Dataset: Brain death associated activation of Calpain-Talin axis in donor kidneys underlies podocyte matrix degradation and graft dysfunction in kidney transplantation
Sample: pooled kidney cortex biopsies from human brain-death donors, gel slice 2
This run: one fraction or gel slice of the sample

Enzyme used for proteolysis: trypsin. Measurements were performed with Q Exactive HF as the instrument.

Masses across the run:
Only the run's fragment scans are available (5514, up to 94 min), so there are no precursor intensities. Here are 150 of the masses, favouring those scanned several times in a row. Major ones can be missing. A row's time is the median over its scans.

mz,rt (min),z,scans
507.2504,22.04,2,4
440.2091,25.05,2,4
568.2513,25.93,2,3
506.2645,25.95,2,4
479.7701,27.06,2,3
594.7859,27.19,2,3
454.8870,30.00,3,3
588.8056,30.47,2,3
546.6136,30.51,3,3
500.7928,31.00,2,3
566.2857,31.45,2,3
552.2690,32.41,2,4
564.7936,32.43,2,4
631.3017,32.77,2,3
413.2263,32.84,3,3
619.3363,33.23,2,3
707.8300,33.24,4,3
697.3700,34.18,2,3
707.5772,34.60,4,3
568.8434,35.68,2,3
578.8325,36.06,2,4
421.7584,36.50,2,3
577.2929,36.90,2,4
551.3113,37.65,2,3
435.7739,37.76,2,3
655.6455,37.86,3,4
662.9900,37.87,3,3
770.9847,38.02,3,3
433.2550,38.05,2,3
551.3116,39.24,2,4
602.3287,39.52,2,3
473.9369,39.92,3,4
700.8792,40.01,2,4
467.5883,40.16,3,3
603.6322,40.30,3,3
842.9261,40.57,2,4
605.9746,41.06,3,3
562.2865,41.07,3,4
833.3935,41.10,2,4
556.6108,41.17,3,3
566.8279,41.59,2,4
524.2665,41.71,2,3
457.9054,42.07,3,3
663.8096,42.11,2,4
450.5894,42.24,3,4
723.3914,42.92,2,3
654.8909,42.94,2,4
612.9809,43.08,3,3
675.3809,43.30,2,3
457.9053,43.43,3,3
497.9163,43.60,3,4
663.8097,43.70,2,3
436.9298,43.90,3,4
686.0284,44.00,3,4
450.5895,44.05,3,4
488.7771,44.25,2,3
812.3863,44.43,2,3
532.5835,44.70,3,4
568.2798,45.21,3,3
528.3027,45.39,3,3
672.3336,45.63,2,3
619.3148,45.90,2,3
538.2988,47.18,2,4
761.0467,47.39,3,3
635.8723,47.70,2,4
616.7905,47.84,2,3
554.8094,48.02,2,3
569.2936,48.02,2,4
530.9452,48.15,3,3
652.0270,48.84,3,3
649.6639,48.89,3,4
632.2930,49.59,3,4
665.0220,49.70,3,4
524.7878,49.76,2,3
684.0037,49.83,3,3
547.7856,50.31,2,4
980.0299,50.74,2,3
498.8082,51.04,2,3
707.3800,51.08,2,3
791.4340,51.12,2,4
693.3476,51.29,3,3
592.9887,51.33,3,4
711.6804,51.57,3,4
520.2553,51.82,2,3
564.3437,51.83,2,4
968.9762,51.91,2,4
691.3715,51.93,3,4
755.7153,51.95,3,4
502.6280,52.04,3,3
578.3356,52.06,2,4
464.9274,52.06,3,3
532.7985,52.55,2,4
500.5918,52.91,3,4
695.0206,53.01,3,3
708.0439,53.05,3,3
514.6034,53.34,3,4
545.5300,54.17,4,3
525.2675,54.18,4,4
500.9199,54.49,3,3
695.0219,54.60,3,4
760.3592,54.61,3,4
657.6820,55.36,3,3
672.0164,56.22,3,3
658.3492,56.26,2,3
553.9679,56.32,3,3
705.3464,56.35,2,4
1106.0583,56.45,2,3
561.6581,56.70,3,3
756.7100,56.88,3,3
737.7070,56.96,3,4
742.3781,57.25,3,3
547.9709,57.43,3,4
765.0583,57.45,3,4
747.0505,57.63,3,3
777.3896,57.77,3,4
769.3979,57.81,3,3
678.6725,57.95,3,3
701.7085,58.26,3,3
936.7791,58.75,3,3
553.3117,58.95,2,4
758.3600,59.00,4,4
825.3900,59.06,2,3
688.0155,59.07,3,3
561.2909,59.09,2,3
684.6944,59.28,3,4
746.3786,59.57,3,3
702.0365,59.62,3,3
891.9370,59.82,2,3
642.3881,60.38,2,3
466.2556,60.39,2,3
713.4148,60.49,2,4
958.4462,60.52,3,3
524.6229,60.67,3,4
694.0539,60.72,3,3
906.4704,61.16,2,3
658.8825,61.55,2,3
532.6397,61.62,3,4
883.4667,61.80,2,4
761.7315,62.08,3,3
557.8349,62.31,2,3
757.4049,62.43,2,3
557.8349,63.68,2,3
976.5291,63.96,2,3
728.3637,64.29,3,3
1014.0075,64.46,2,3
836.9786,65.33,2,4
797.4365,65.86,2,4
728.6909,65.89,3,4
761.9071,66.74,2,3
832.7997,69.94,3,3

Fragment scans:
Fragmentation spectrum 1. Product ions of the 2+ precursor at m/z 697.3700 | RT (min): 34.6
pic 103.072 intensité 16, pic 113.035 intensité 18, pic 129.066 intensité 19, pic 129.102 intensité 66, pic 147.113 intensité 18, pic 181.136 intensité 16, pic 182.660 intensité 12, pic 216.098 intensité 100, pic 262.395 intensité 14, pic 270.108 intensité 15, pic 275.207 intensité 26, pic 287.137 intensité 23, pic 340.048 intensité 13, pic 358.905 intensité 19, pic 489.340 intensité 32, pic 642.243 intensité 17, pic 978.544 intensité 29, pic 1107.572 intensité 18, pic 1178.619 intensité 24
First choice: TNAENEFVTIKK
Estimated probability: 99%
Lower-ranked matches: n/a
Protein: Keratin, type II cytoskeletal 1 (KRT1, P04264) (or a close relative), a common contaminant
Interpreted peaks:
pic 103.072 intensité 16 ?, pic 113.035 intensité 18 ?, pic 129.066 intensité 19 ?, pic 129.102 intensité 66 y1-H2O, pic 147.113 intensité 18 y1, pic 181.136 intensité 16 ?, pic 182.660 intensité 12 ?, pic 216.098 intensité 100 b2, pic 262.395 intensité 14 ?, pic 270.108 intensité 15 b3-NH3, pic 275.207 intensité 26 y2, pic 287.137 intensité 23 b3, pic 340.048 intensité 13 ?, pic 358.905 intensité 19 ?, pic 489.340 intensité 32 y4, pic 642.243 intensité 17 b6-NH3, pic 978.544 intensité 29 ?, pic 1107.572 intensité 18 ?, pic 1178.619 intensité 24 ?

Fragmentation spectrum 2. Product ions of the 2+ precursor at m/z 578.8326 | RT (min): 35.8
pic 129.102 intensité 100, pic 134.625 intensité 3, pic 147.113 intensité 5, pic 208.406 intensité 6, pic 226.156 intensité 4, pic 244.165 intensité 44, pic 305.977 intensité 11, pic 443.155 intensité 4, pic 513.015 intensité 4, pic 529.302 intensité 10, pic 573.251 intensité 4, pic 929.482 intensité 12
First choice: KELVLESNPK
Estimated probability: 60%
Lower-ranked matches: n/a
Protein: DNA repair endonuclease XPF (ERCC4, Q92889), if the peptide is right
Interpreted peaks:
pic 129.102 intensité 100 y1-H2O, pic 134.625 intensité 3 ?, pic 147.113 intensité 5 y1, pic 208.406 intensité 6 ?, pic 226.156 intensité 4 y2-H2O, pic 244.165 intensité 44 y2, pic 305.977 intensité 11 ?, pic 443.155 intensité 4 ?, pic 513.015 intensité 4 ?, pic 529.302 intensité 10 ?, pic 573.251 intensité 4 ?, pic 929.482 intensité 12 ?

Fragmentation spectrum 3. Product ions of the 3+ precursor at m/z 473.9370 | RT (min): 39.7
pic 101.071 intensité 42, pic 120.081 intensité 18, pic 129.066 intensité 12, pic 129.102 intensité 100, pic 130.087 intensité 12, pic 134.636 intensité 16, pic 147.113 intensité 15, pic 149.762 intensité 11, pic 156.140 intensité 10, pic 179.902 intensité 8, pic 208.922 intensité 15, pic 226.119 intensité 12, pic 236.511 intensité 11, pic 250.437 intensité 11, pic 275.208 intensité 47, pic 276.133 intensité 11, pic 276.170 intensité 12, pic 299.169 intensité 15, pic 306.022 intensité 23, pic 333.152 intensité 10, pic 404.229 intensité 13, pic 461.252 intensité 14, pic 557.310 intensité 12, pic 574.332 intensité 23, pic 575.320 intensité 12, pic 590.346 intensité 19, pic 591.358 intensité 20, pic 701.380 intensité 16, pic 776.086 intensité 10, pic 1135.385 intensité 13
First choice: KFQGLQQTVDKK
Estimated probability: 99%
Lower-ranked matches: n/a
Protein: Cubilin (CUBN, O60494)
Interpreted peaks:
pic 101.071 intensité 42 imm(Q), pic 120.081 intensité 18 imm(F), pic 129.066 intensité 12 ?, pic 129.102 intensité 100 y1-H2O, pic 130.087 intensité 12 y1-NH3, pic 134.636 intensité 16 ?, pic 147.113 intensité 15 y1, pic 149.762 intensité 11 ?, pic 156.140 intensité 10 ?, pic 179.902 intensité 8 ?, pic 208.922 intensité 15 ?, pic 226.119 intensité 12 ?, pic 236.511 intensité 11 ?, pic 250.437 intensité 11 ?, pic 275.208 intensité 47 y2, pic 276.133 intensité 11 ?, pic 276.170 intensité 12 b2, pic 299.169 intensité 15 QGL internal, pic 306.022 intensité 23 ?, pic 333.152 intensité 10 ?, pic 404.229 intensité 13 b3, pic 461.252 intensité 14 b4, pic 557.310 intensité 12 b5-NH3, pic 574.332 intensité 23 b5, pic 575.320 intensité 12 ?, pic 590.346 intensité 19 y5, pic 591.358 intensité 20 ?, pic 701.380 intensité 16 y6-NH3, pic 776.086 intensité 10 ?, pic 1135.385 intensité 13 ?

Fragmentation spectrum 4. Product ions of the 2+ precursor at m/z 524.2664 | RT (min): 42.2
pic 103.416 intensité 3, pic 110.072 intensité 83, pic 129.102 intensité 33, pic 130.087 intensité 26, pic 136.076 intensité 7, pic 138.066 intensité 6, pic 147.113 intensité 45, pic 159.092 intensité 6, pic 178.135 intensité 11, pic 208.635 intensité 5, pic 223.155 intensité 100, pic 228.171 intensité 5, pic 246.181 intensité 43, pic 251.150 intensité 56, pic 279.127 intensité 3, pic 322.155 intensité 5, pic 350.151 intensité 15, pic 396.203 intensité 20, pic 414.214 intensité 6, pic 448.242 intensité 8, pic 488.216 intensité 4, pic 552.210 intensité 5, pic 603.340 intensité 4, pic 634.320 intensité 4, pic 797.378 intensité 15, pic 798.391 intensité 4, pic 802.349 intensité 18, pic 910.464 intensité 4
First choice: HIYWSDVK
Estimated probability: 99%
Lower-ranked matches: n/a
Protein: Low-density lipoprotein receptor-related protein 2 (LRP2, P98164)
Interpreted peaks:
pic 103.416 intensité 3 ?, pic 110.072 intensité 83 imm(H), pic 129.102 intensité 33 y1-H2O, pic 130.087 intensité 26 y1-NH3, pic 136.076 intensité 7 imm(Y), pic 138.066 intensité 6 ?, pic 147.113 intensité 45 y1, pic 159.092 intensité 6 imm(W), pic 178.135 intensité 11 ?, pic 208.635 intensité 5 ?, pic 223.155 intensité 100 a2, pic 228.171 intensité 5 y2-H2O, pic 246.181 intensité 43 y2, pic 251.150 intensité 56 b2, pic 279.127 intensité 3 ?, pic 322.155 intensité 5 YW-CO internal, pic 350.151 intensité 15 YW internal, pic 396.203 intensité 20 b3-H2O, pic 414.214 intensité 6 b3, pic 448.242 intensité 8 y4, pic 488.216 intensité 4 WSDV internal, pic 552.210 intensité 5 YWSD internal, pic 603.340 intensité 4 ?, pic 634.320 intensité 4 y5, pic 797.378 intensité 15 y6, pic 798.391 intensité 4 ?, pic 802.349 intensité 18 b6, pic 910.464 intensité 4 y7

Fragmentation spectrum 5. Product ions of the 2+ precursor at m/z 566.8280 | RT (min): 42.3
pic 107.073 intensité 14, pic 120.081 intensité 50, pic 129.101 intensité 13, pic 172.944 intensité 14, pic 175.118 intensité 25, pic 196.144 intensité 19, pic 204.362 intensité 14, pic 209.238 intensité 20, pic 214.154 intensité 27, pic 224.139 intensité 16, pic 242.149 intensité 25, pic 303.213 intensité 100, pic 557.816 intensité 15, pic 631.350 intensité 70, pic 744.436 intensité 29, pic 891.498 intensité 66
First choice: QIFLGGVDKR
Estimated probability: 99%
Lower-ranked matches: n/a
Protein: ADP/ATP translocase 2 (SLC25A5, P05141)
Interpreted peaks:
pic 107.073 intensité 14 ?, pic 120.081 intensité 50 imm(F), pic 129.101 intensité 13 ?, pic 172.944 intensité 14 ?, pic 175.118 intensité 25 y1, pic 196.144 intensité 19 ?, pic 204.362 intensité 14 ?, pic 209.238 intensité 20 ?, pic 214.154 intensité 27 a2, pic 224.139 intensité 16 b2-H2O, pic 242.149 intensité 25 b2, pic 303.213 intensité 100 y2, pic 557.816 intensité 15 prec-H2O++, pic 631.350 intensité 70 y6, pic 744.436 intensité 29 y7, pic 891.498 intensité 66 y8

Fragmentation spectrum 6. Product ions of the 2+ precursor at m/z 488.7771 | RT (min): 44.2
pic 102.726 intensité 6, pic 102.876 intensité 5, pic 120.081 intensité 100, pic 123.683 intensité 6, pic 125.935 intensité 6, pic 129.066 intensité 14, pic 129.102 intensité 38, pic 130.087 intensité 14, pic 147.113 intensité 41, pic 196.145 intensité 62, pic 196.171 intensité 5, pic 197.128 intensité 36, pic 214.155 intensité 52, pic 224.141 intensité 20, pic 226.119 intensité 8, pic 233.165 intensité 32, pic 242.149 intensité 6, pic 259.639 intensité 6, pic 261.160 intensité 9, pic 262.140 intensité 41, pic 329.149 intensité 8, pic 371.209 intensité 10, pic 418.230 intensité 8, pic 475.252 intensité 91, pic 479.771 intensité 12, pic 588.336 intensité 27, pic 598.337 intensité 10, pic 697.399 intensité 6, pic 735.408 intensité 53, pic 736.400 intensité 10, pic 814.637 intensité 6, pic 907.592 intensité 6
Compared with scan 5, this peptide measures about 156.10 Da lighter. Shared peaks include that scan's b2. Shifted by that mass: scan 5's y2 to 147.113 (y1 here), y6 to 475.252 (y5 here), y7 to 588.336 (y6 here), y8 to 735.408 (y7 here).
First choice: QIFLGGVDK
Estimated probability: 99%
Lower-ranked matches: n/a
Protein: ADP/ATP translocase 3 (SLC25A6, P12236) (or a close relative)
Interpreted peaks:
pic 102.726 intensité 6 ?, pic 102.876 intensité 5 ?, pic 120.081 intensité 100 imm(F), pic 123.683 intensité 6 ?, pic 125.935 intensité 6 ?, pic 129.066 intensité 14 ?, pic 129.102 intensité 38 y1-H2O, pic 130.087 intensité 14 y1-NH3, pic 147.113 intensité 41 y1, pic 196.145 intensité 62 ?, pic 196.171 intensité 5 ?, pic 197.128 intensité 36 ?, pic 214.155 intensité 52 a2, pic 224.141 intensité 20 b2-H2O, pic 226.119 intensité 8 ?, pic 233.165 intensité 32 IF-CO internal, pic 242.149 intensité 6 b2, pic 259.639 intensité 6 ?, pic 261.160 intensité 9 IF internal, pic 262.140 intensité 41 y2, pic 329.149 intensité 8 ?, pic 371.209 intensité 10 b3-H2O, pic 418.230 intensité 8 y4, pic 475.252 intensité 91 y5, pic 479.771 intensité 12 prec-H2O++, pic 588.336 intensité 27 y6, pic 598.337 intensité 10 b6-H2O, pic 697.399 intensité 6 b7-H2O, pic 735.408 intensité 53 y7, pic 736.400 intensité 10 ?, pic 814.637 intensité 6 ?, pic 907.592 intensité 6 ?

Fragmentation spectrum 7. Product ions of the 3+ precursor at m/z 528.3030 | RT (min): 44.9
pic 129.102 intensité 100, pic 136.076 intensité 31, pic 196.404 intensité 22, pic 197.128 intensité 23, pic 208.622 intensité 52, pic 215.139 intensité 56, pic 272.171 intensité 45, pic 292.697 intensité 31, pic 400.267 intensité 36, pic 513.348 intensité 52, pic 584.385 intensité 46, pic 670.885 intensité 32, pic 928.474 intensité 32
First choice: ELLREETGAALKPR
Estimated probability: 90%
Lower-ranked matches: n/a
Protein: Collagen alpha-1(XVIII) chain (COL18A1, P39060)
Interpreted peaks:
pic 129.102 intensité 100 ?, pic 136.076 intensité 31 ?, pic 196.404 intensité 22 ?, pic 197.128 intensité 23 ?, pic 208.622 intensité 52 ?, pic 215.139 intensité 56 a2, pic 272.171 intensité 45 y2, pic 292.697 intensité 31 y5++, pic 400.267 intensité 36 y3, pic 513.348 intensité 52 y4, pic 584.385 intensité 46 y5, pic 670.885 intensité 32 y12++, pic 928.474 intensité 32 b8

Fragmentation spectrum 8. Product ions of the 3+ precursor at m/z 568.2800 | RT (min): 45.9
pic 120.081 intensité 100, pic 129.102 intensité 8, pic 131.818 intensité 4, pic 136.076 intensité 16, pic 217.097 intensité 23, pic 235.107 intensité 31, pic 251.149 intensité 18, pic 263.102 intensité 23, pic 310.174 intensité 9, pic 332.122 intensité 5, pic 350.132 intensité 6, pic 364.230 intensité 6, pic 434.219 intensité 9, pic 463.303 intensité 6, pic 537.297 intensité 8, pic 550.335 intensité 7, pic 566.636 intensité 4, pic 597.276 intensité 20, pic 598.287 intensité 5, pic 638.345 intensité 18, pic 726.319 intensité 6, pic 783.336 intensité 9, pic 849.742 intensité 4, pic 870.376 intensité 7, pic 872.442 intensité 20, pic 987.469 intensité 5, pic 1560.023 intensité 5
First choice: LHLVSPADSGEYVC(cam)R
Estimated probability: 99%
Lower-ranked matches: n/a
Protein: Basement membrane-specific heparan sulfate proteoglycan core protein (HSPG2, P98160)
Interpreted peaks:
pic 120.081 intensité 100 ?, pic 129.102 intensité 8 ?, pic 131.818 intensité 4 ?, pic 136.076 intensité 16 imm(Y), pic 217.097 intensité 23 ?, pic 235.107 intensité 31 ?, pic 251.149 intensité 18 b2, pic 263.102 intensité 23 ?, pic 310.174 intensité 9 ?, pic 332.122 intensité 5 ?, pic 350.132 intensité 6 ?, pic 364.230 intensité 6 b3, pic 434.219 intensité 9 y3, pic 463.303 intensité 6 b4, pic 537.297 intensité 8 ?, pic 550.335 intensité 7 b5, pic 566.636 intensité 4 ?, pic 597.276 intensité 20 y4, pic 598.287 intensité 5 ?, pic 638.345 intensité 18 ?, pic 726.319 intensité 6 y5, pic 783.336 intensité 9 y6, pic 849.742 intensité 4 ?, pic 870.376 intensité 7 y7, pic 872.442 intensité 20 ?, pic 987.469 intensité 5 ?, pic 1560.023 intensité 5 ?
Apparently also in the isolation window: FDSFTVQYK, 2+, precursor 567.78. Ions: b2 = 263.102, y2 = 310.174, b3 = 350.132, y4 = 537.297, y5 = 638.345, y7 = 872.442, y8 = 987.469

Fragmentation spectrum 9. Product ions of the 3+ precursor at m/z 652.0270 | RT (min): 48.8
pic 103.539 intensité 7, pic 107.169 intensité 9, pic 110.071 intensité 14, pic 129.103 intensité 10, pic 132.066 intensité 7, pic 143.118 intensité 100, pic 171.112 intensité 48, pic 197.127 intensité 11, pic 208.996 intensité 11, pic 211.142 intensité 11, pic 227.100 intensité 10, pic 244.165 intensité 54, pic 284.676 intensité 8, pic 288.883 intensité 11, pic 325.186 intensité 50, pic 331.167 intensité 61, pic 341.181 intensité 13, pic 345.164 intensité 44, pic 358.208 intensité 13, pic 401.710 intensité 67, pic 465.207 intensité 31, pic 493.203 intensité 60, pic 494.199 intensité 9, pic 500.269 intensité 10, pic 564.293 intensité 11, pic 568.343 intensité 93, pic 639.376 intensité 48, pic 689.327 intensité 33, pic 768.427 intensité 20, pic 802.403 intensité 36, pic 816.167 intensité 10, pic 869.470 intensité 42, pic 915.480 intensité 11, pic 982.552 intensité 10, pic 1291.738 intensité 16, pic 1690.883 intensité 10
First choice: VAPEEHPVLLTEAPLNPK
Estimated probability: 95%
Lower-ranked matches: n/a
Protein: Actin, cytoplasmic 2 (ACTG1, P63261) (or a close relative)
Interpreted peaks:
pic 103.539 intensité 7 ?, pic 107.169 intensité 9 ?, pic 110.071 intensité 14 imm(H), pic 129.103 intensité 10 y1-H2O, pic 132.066 intensité 7 ?, pic 143.118 intensité 100 a2, pic 171.112 intensité 48 b2, pic 197.127 intensité 11 PV internal, pic 208.996 intensité 11 ?, pic 211.142 intensité 11 PL internal, pic 227.100 intensité 10 PE internal, pic 244.165 intensité 54 y2, pic 284.676 intensité 8 y5++, pic 288.883 intensité 11 ?, pic 325.186 intensité 50 PLN internal, pic 331.167 intensité 61 ?, pic 341.181 intensité 13 y3-NH3, pic 345.164 intensité 44 ?, pic 358.208 intensité 13 y3, pic 401.710 intensité 67 ?, pic 465.207 intensité 31 ?, pic 493.203 intensité 60 PEEH internal, pic 494.199 intensité 9 ?, pic 500.269 intensité 10 ?, pic 564.293 intensité 11 ?, pic 568.343 intensité 93 y5, pic 639.376 intensité 48 y6, pic 689.327 intensité 33 PEEHPV internal, pic 768.427 intensité 20 y7, pic 802.403 intensité 36 ?, pic 816.167 intensité 10 ?, pic 869.470 intensité 42 y8, pic 915.480 intensité 11 ?, pic 982.552 intensité 10 y9, pic 1291.738 intensité 16 y12, pic 1690.883 intensité 10 ?

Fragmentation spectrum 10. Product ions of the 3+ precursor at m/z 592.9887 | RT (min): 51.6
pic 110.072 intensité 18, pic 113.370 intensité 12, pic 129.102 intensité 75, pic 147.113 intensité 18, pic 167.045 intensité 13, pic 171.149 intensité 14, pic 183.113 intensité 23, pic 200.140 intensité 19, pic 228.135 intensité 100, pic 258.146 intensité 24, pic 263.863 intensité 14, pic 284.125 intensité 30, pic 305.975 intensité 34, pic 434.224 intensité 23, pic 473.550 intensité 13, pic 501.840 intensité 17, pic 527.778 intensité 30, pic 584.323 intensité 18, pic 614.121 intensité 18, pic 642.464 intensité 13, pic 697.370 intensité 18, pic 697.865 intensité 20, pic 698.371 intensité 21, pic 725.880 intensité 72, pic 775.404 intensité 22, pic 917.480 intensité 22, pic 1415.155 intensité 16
First choice: AGVVGPELHEQLLSAEK
Estimated probability: 99%
Lower-ranked matches: n/a
Protein: Plectin (PLEC, Q15149)
Interpreted peaks:
pic 110.072 intensité 18 imm(H), pic 113.370 intensité 12 ?, pic 129.102 intensité 75 y1-H2O, pic 147.113 intensité 18 y1, pic 167.045 intensité 13 ?, pic 171.149 intensité 14 ?, pic 183.113 intensité 23 ?, pic 200.140 intensité 19 a3, pic 228.135 intensité 100 b3, pic 258.146 intensité 24 y2-H2O, pic 263.863 intensité 14 ?, pic 284.125 intensité 30 GPE internal, pic 305.975 intensité 34 ?, pic 434.224 intensité 23 y4, pic 473.550 intensité 13 ?, pic 501.840 intensité 17 ?, pic 527.778 intensité 30 y9++, pic 584.323 intensité 18 y10++, pic 614.121 intensité 18 ?, pic 642.464 intensité 13 ?, pic 697.370 intensité 18 y12++, pic 697.865 intensité 20 ?, pic 698.371 intensité 21 ?, pic 725.880 intensité 72 y13++, pic 775.404 intensité 22 y14++, pic 917.480 intensité 22 y8, pic 1415.155 intensité 16 ?

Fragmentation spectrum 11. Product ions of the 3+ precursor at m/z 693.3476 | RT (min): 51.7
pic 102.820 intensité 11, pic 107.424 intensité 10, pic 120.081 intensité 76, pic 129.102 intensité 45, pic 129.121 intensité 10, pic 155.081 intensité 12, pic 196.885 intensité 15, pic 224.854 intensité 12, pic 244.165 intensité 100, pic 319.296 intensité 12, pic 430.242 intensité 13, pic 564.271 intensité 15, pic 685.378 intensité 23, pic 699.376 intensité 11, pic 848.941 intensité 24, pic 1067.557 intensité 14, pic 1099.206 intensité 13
First choice: FSM(ox)PGFKAEGPEVDVNLPK
Estimated probability: 60%
Lower-ranked matches: n/a
Protein: Neuroblast differentiation-associated protein AHNAK (AHNAK, Q09666), if the peptide is right
Interpreted peaks:
pic 102.820 intensité 11 ?, pic 107.424 intensité 10 ?, pic 120.081 intensité 76 imm(F), pic 129.102 intensité 45 y1-H2O, pic 129.121 intensité 10 ?, pic 155.081 intensité 12 PG internal, pic 196.885 intensité 15 ?, pic 224.854 intensité 12 ?, pic 244.165 intensité 100 y2, pic 319.296 intensité 12 ?, pic 430.242 intensité 13 PGFK internal, pic 564.271 intensité 15 ?, pic 685.378 intensité 23 y6, pic 699.376 intensité 11 ?, pic 848.941 intensité 24 y16++, pic 1067.557 intensité 14 y10, pic 1099.206 intensité 13 ?

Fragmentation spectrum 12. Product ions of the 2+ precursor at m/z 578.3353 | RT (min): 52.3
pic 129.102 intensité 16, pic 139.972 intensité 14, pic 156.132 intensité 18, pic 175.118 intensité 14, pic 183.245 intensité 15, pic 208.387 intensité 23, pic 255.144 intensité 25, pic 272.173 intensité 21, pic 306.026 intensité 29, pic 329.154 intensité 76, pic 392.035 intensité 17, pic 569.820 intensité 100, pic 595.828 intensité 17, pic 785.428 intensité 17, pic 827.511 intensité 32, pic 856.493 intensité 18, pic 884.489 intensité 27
First choice: RGDLPFVVPR
Estimated probability: 90%
Lower-ranked matches: n/a
Protein: Myosin-9 (MYH9, P35579)
Interpreted peaks:
pic 129.102 intensité 16 ?, pic 139.972 intensité 14 ?, pic 156.132 intensité 18 ?, pic 175.118 intensité 14 y1, pic 183.245 intensité 15 ?, pic 208.387 intensité 23 ?, pic 255.144 intensité 25 y2-NH3, pic 272.173 intensité 21 y2, pic 306.026 intensité 29 ?, pic 329.154 intensité 76 b3, pic 392.035 intensité 17 ?, pic 569.820 intensité 100 prec-NH3++, pic 595.828 intensité 17 ?, pic 785.428 intensité 17 b7, pic 827.511 intensité 32 y7, pic 856.493 intensité 18 ?, pic 884.489 intensité 27 b8

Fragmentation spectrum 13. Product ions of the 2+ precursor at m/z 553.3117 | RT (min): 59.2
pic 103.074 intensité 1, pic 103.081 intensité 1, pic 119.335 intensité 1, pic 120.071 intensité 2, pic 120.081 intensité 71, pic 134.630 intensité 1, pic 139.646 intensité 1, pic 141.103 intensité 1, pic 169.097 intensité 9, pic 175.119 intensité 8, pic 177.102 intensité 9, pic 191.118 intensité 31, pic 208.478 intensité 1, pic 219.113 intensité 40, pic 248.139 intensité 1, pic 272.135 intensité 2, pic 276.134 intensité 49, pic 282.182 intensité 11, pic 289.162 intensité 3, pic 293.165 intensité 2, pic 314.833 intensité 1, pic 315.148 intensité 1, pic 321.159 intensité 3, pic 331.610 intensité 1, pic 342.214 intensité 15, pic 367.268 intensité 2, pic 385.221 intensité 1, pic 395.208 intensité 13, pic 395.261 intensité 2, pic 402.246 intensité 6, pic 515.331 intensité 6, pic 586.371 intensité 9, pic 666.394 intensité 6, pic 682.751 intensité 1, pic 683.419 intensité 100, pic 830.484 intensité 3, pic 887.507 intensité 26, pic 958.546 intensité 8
First choice: FAGFPALINR
Estimated probability: 99%
Lower-ranked matches: n/a
Protein: Maltase-glucoamylase (MGAM, O43451)
Interpreted peaks:
pic 103.074 intensité 1 ?, pic 103.081 intensité 1 ?, pic 119.335 intensité 1 ?, pic 120.071 intensité 2 ?, pic 120.081 intensité 71 imm(F), pic 134.630 intensité 1 ?, pic 139.646 intensité 1 ?, pic 141.103 intensité 1 PA-CO internal, pic 169.097 intensité 9 PA internal, pic 175.119 intensité 8 y1, pic 177.102 intensité 9 ?, pic 191.118 intensité 31 a2, pic 208.478 intensité 1 ?, pic 219.113 intensité 40 b2, pic 248.139 intensité 1 a3, pic 272.135 intensité 2 y2-NH3, pic 276.134 intensité 49 b3, pic 282.182 intensité 11 PAL internal, pic 289.162 intensité 3 y2, pic 293.165 intensité 2 ?, pic 314.833 intensité 1 ?, pic 315.148 intensité 1 ?, pic 321.159 intensité 3 ?, pic 331.610 intensité 1 ?, pic 342.214 intensité 15 y6++, pic 367.268 intensité 2 ?, pic 385.221 intensité 1 y3-NH3, pic 395.208 intensité 13 ?, pic 395.261 intensité 2 ?, pic 402.246 intensité 6 y3, pic 515.331 intensité 6 y4, pic 586.371 intensité 9 y5, pic 666.394 intensité 6 y6-NH3, pic 682.751 intensité 1 ?, pic 683.419 intensité 100 y6, pic 830.484 intensité 3 y7, pic 887.507 intensité 26 y8, pic 958.546 intensité 8 y9

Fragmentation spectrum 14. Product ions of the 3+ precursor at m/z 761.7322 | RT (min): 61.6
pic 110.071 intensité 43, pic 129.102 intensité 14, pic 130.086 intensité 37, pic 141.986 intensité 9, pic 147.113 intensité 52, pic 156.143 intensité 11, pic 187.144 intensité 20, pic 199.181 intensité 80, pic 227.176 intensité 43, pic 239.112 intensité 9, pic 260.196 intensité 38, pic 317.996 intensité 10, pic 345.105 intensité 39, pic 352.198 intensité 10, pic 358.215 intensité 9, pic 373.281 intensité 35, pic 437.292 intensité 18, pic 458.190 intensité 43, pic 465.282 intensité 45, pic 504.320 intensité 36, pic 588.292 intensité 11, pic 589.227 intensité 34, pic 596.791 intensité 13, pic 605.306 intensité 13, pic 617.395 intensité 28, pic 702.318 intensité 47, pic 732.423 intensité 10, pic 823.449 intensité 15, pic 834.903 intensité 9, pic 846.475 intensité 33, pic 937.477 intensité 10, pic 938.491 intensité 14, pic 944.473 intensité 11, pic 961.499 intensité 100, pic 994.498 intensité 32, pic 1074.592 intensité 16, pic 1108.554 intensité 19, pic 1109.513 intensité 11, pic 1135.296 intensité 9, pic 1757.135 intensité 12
First choice: IITHPNFNGNTLDNDIMLIK
Estimated probability: 99%
Lower-ranked matches: n/a
Protein: Trypsin (P00761, Sus scrofa), a common contaminant
Interpreted peaks:
pic 110.071 intensité 43 imm(H), pic 129.102 intensité 14 y1-H2O, pic 130.086 intensité 37 y1-NH3, pic 141.986 intensité 9 ?, pic 147.113 intensité 52 y1, pic 156.143 intensité 11 ?, pic 187.144 intensité 20 y3++, pic 199.181 intensité 80 a2, pic 227.176 intensité 43 b2, pic 239.112 intensité 9 TH internal, pic 260.196 intensité 38 y2, pic 317.996 intensité 10 ?, pic 345.105 intensité 39 DND internal, pic 352.198 intensité 10 ITH internal, pic 358.215 intensité 9 IML internal, pic 373.281 intensité 35 y3, pic 437.292 intensité 18 ?, pic 458.190 intensité 43 LDND internal, pic 465.282 intensité 45 b4, pic 504.320 intensité 36 y4, pic 588.292 intensité 11 ?, pic 589.227 intensité 34 ?, pic 596.791 intensité 13 b11-NH3++, pic 605.306 intensité 13 b11++, pic 617.395 intensité 28 y5, pic 702.318 intensité 47 ?, pic 732.423 intensité 10 y6, pic 823.449 intensité 15 b7, pic 834.903 intensité 9 ?, pic 846.475 intensité 33 y7, pic 937.477 intensité 10 b8, pic 938.491 intensité 14 ?, pic 944.473 intensité 11 y8-NH3, pic 961.499 intensité 100 y8, pic 994.498 intensité 32 b9, pic 1074.592 intensité 16 y9, pic 1108.554 intensité 19 b10, pic 1109.513 intensité 11 ?, pic 1135.296 intensité 9 ?, pic 1757.135 intensité 12 ?

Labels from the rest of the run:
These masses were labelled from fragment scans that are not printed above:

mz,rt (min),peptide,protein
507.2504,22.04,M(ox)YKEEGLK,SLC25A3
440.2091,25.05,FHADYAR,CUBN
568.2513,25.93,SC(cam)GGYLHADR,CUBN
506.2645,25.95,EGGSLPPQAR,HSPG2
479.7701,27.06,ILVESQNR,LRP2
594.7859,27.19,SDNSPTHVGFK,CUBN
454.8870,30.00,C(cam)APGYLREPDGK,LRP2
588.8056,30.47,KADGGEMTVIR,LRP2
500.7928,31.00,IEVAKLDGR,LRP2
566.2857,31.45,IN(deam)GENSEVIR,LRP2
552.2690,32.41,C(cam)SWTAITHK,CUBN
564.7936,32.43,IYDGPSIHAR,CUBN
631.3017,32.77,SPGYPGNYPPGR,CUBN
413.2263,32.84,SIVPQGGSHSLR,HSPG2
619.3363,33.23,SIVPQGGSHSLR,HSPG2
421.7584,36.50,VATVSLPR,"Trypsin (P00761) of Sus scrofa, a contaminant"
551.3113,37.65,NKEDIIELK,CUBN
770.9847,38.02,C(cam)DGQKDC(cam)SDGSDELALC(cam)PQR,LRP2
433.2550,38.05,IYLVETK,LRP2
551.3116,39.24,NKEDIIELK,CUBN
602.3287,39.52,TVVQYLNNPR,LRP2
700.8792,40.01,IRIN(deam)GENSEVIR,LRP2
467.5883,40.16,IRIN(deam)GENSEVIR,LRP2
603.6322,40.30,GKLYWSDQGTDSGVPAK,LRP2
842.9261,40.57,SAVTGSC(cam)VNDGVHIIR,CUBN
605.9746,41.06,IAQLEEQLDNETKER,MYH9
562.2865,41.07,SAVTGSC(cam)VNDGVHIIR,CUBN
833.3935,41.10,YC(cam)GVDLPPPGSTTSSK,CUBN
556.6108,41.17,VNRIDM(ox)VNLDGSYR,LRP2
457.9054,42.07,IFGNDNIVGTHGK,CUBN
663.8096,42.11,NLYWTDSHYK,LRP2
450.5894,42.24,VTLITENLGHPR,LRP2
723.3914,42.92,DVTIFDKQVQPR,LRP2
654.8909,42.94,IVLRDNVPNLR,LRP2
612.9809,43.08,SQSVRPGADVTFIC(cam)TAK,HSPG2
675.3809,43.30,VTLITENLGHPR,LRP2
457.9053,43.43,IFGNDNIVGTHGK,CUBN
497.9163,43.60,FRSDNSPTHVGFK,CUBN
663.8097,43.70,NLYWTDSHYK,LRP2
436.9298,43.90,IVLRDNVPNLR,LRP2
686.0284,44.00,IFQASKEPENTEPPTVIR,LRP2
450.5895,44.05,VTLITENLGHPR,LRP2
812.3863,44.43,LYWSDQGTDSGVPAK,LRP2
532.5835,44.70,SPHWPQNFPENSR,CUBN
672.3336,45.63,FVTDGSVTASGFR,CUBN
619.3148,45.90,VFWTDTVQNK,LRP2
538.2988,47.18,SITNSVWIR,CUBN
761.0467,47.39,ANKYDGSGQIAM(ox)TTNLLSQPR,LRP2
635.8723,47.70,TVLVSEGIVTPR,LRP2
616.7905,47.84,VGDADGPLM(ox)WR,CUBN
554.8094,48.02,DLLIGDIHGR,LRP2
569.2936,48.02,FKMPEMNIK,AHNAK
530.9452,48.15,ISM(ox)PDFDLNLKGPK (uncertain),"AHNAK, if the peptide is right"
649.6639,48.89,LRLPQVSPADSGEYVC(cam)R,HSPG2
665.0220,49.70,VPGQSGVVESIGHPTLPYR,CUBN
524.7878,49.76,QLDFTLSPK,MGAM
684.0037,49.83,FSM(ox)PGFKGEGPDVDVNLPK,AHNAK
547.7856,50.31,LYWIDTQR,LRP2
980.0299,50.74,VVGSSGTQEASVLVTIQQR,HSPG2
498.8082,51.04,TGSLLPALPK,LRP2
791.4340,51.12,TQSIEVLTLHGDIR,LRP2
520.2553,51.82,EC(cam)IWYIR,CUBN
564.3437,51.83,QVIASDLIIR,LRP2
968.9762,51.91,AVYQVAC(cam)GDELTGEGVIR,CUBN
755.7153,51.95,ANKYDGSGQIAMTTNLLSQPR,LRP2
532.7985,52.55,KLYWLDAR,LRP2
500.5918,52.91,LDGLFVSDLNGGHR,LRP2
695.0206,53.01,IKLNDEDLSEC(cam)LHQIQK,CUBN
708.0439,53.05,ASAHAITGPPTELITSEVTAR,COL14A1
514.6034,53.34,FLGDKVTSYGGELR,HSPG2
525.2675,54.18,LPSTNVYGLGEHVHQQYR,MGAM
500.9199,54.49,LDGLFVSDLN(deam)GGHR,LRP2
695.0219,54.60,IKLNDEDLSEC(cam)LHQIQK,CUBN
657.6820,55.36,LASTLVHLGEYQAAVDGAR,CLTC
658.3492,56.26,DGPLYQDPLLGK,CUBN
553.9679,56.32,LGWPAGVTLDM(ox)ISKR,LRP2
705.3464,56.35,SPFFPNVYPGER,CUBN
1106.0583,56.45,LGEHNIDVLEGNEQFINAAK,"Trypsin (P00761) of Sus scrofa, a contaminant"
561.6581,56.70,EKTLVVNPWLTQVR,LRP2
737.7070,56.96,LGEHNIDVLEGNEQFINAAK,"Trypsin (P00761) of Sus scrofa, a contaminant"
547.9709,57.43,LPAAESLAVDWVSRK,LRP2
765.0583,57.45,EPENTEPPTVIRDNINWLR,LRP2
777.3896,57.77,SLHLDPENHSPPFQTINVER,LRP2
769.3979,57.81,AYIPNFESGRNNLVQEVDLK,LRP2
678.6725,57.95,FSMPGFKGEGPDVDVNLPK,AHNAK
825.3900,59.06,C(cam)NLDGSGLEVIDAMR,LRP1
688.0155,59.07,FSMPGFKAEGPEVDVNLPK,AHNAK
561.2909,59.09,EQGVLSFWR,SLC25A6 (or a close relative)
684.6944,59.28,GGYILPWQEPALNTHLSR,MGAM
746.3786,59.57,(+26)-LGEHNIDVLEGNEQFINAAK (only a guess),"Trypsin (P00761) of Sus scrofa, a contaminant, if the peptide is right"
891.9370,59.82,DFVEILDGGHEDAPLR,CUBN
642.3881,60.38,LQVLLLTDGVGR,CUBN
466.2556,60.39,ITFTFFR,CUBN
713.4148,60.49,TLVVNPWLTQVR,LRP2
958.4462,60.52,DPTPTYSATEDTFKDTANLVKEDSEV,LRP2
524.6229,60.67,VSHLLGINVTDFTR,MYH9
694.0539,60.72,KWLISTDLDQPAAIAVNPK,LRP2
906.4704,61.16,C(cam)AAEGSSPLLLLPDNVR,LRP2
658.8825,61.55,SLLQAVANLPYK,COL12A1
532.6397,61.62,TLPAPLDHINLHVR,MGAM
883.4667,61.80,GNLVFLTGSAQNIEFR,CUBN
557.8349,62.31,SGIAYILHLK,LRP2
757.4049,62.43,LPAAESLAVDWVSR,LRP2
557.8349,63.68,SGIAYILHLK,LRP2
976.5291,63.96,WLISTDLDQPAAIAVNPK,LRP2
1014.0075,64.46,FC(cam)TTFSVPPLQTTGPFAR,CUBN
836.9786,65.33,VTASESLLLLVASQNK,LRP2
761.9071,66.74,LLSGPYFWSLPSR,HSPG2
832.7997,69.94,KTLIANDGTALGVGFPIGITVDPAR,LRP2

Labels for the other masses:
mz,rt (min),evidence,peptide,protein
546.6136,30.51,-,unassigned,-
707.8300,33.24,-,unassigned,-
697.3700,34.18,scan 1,TNAENEFVTIKK,"KRT1 (or a close relative), a contaminant"
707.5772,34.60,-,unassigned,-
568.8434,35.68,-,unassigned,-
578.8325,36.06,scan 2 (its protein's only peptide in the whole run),KELVLESNPK (uncertain),"ERCC4, if the peptide is right (rests on one peptide)"
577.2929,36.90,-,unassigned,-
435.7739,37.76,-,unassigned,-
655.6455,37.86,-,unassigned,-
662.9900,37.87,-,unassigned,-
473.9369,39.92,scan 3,KFQGLQQTVDKK,CUBN
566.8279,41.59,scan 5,QIFLGGVDKR,SLC25A5
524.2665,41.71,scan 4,HIYWSDVK,LRP2
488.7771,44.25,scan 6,QIFLGGVDK,SLC25A6 (or a close relative)
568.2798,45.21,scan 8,LHLVSPADSGEYVC(cam)R,HSPG2
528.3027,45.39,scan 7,ELLREETGAALKPR,COL18A1
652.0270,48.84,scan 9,VAPEEHPVLLTEAPLNPK,ACTG1 (or a close relative)
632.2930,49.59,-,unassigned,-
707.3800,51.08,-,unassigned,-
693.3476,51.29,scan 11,FSM(ox)PGFKAEGPEVDVNLPK (uncertain),"AHNAK, if the peptide is right"
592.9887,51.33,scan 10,AGVVGPELHEQLLSAEK,PLEC
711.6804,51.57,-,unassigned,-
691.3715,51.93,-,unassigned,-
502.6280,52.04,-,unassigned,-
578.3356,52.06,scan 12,RGDLPFVVPR,MYH9
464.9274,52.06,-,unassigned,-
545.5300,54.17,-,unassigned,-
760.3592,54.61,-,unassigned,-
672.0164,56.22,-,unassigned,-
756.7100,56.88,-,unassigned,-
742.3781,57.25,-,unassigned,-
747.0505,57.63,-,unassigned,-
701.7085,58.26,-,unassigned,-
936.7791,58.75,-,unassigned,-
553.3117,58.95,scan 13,FAGFPALINR,MGAM
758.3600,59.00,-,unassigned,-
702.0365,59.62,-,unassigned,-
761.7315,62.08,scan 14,IITHPNFNGNTLDNDIMLIK,"Trypsin (P00761) of Sus scrofa, a contaminant"
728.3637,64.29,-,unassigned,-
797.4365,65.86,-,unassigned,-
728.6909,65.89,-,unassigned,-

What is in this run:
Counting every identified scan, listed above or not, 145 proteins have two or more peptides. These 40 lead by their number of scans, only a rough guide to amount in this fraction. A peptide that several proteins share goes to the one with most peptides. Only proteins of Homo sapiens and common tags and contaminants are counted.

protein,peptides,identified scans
"Low-density lipoprotein receptor-related protein 2 (LRP2, P98164)",128,374
"Cubilin (CUBN, O60494)",72,213
"Plectin (PLEC, Q15149)",123,143
"Neuroblast differentiation-associated protein AHNAK (AHNAK, Q09666)",96,140
"Basement membrane-specific heparan sulfate proteoglycan core protein (HSPG2, P98160)",76,126
"Collagen alpha-1(XII) chain (COL12A1, Q99715)",74,93
"Myosin-9 (MYH9, P35579)",54,78
"Cytoplasmic dynein 1 heavy chain 1 (DYNC1H1, Q14204)",62,66
"Microtubule-actin cross-linking factor 1, isoforms 1/2/3/4/5 (MACF1, Q9UPN3)",62,66
"Nesprin-2 (SYNE2, Q8WXH0)",61,64
"Maltase-glucoamylase (MGAM, O43451)",32,54
"Laminin subunit alpha-5 (LAMA5, O15230)",36,40
"Lipopolysaccharide-responsive and beige-like anchor protein (LRBA, P50851)",31,40
"NAD(P) transhydrogenase, mitochondrial (NNT, Q13423)",29,39
"Tenascin-X (TNXB, P22105)",36,38
"E3 ubiquitin-protein ligase HUWE1 (HUWE1, Q7Z6Z7)",36,38
"Prolow-density lipoprotein receptor-related protein 1 (LRP1, Q07954)",32,38
"Clathrin heavy chain 1 (CLTC, Q00610)",28,35
"Collagen alpha-1(XIV) chain (COL14A1, Q05707)",28,33
"Agrin (AGRN, O00468)",25,33
"Keratin, type II cytoskeletal 1 (KRT1, P04264), a common contaminant",21,28
"E3 ubiquitin-protein ligase UBR4 (UBR4, Q5T4S7)",25,25
"Filamin-A (FLNA, P21333)",24,25
"Trypsin (P00761, Sus scrofa), a common contaminant",6,24
"Solute carrier family 25 member 3 (SLC25A3, Q00325)",13,23
"Collagen alpha-1(XVIII) chain (COL18A1, P39060)",13,20
"Spectrin beta chain, non-erythrocytic 1 (SPTBN1, Q01082)",18,18
"Myosin-10 (MYH10, P35580)",17,18
"ADP/ATP translocase 3 (SLC25A6, P12236)",11,17
"Intermembrane lipid transfer protein VPS13C (VPS13C, Q709C8)",15,15
"Spectrin alpha chain, non-erythrocytic 1 (SPTAN1, Q13813)",15,15
"Albumin (ALB, P02768)",13,14
"Keratin, type I cytoskeletal 10 (KRT10, P13645), a common contaminant",12,14
"Filamin-B (FLNB, O75369)",13,13
"Sodium/potassium-transporting ATPase subunit alpha-1 (ATP1A1, P05023)",12,13
"Collagen alpha-3(VI) chain (COL6A3, P12111)",12,12
"Talin-1 (TLN1, Q9Y490)",11,12
"Solute carrier family 12 member 1 (SLC12A1, Q13621)",9,12
"Dipeptidyl peptidase 4 (DPP4, P27487)",9,11
"Keratin, type I cytoskeletal 9 (KRT9, P35527), a common contaminant",8,11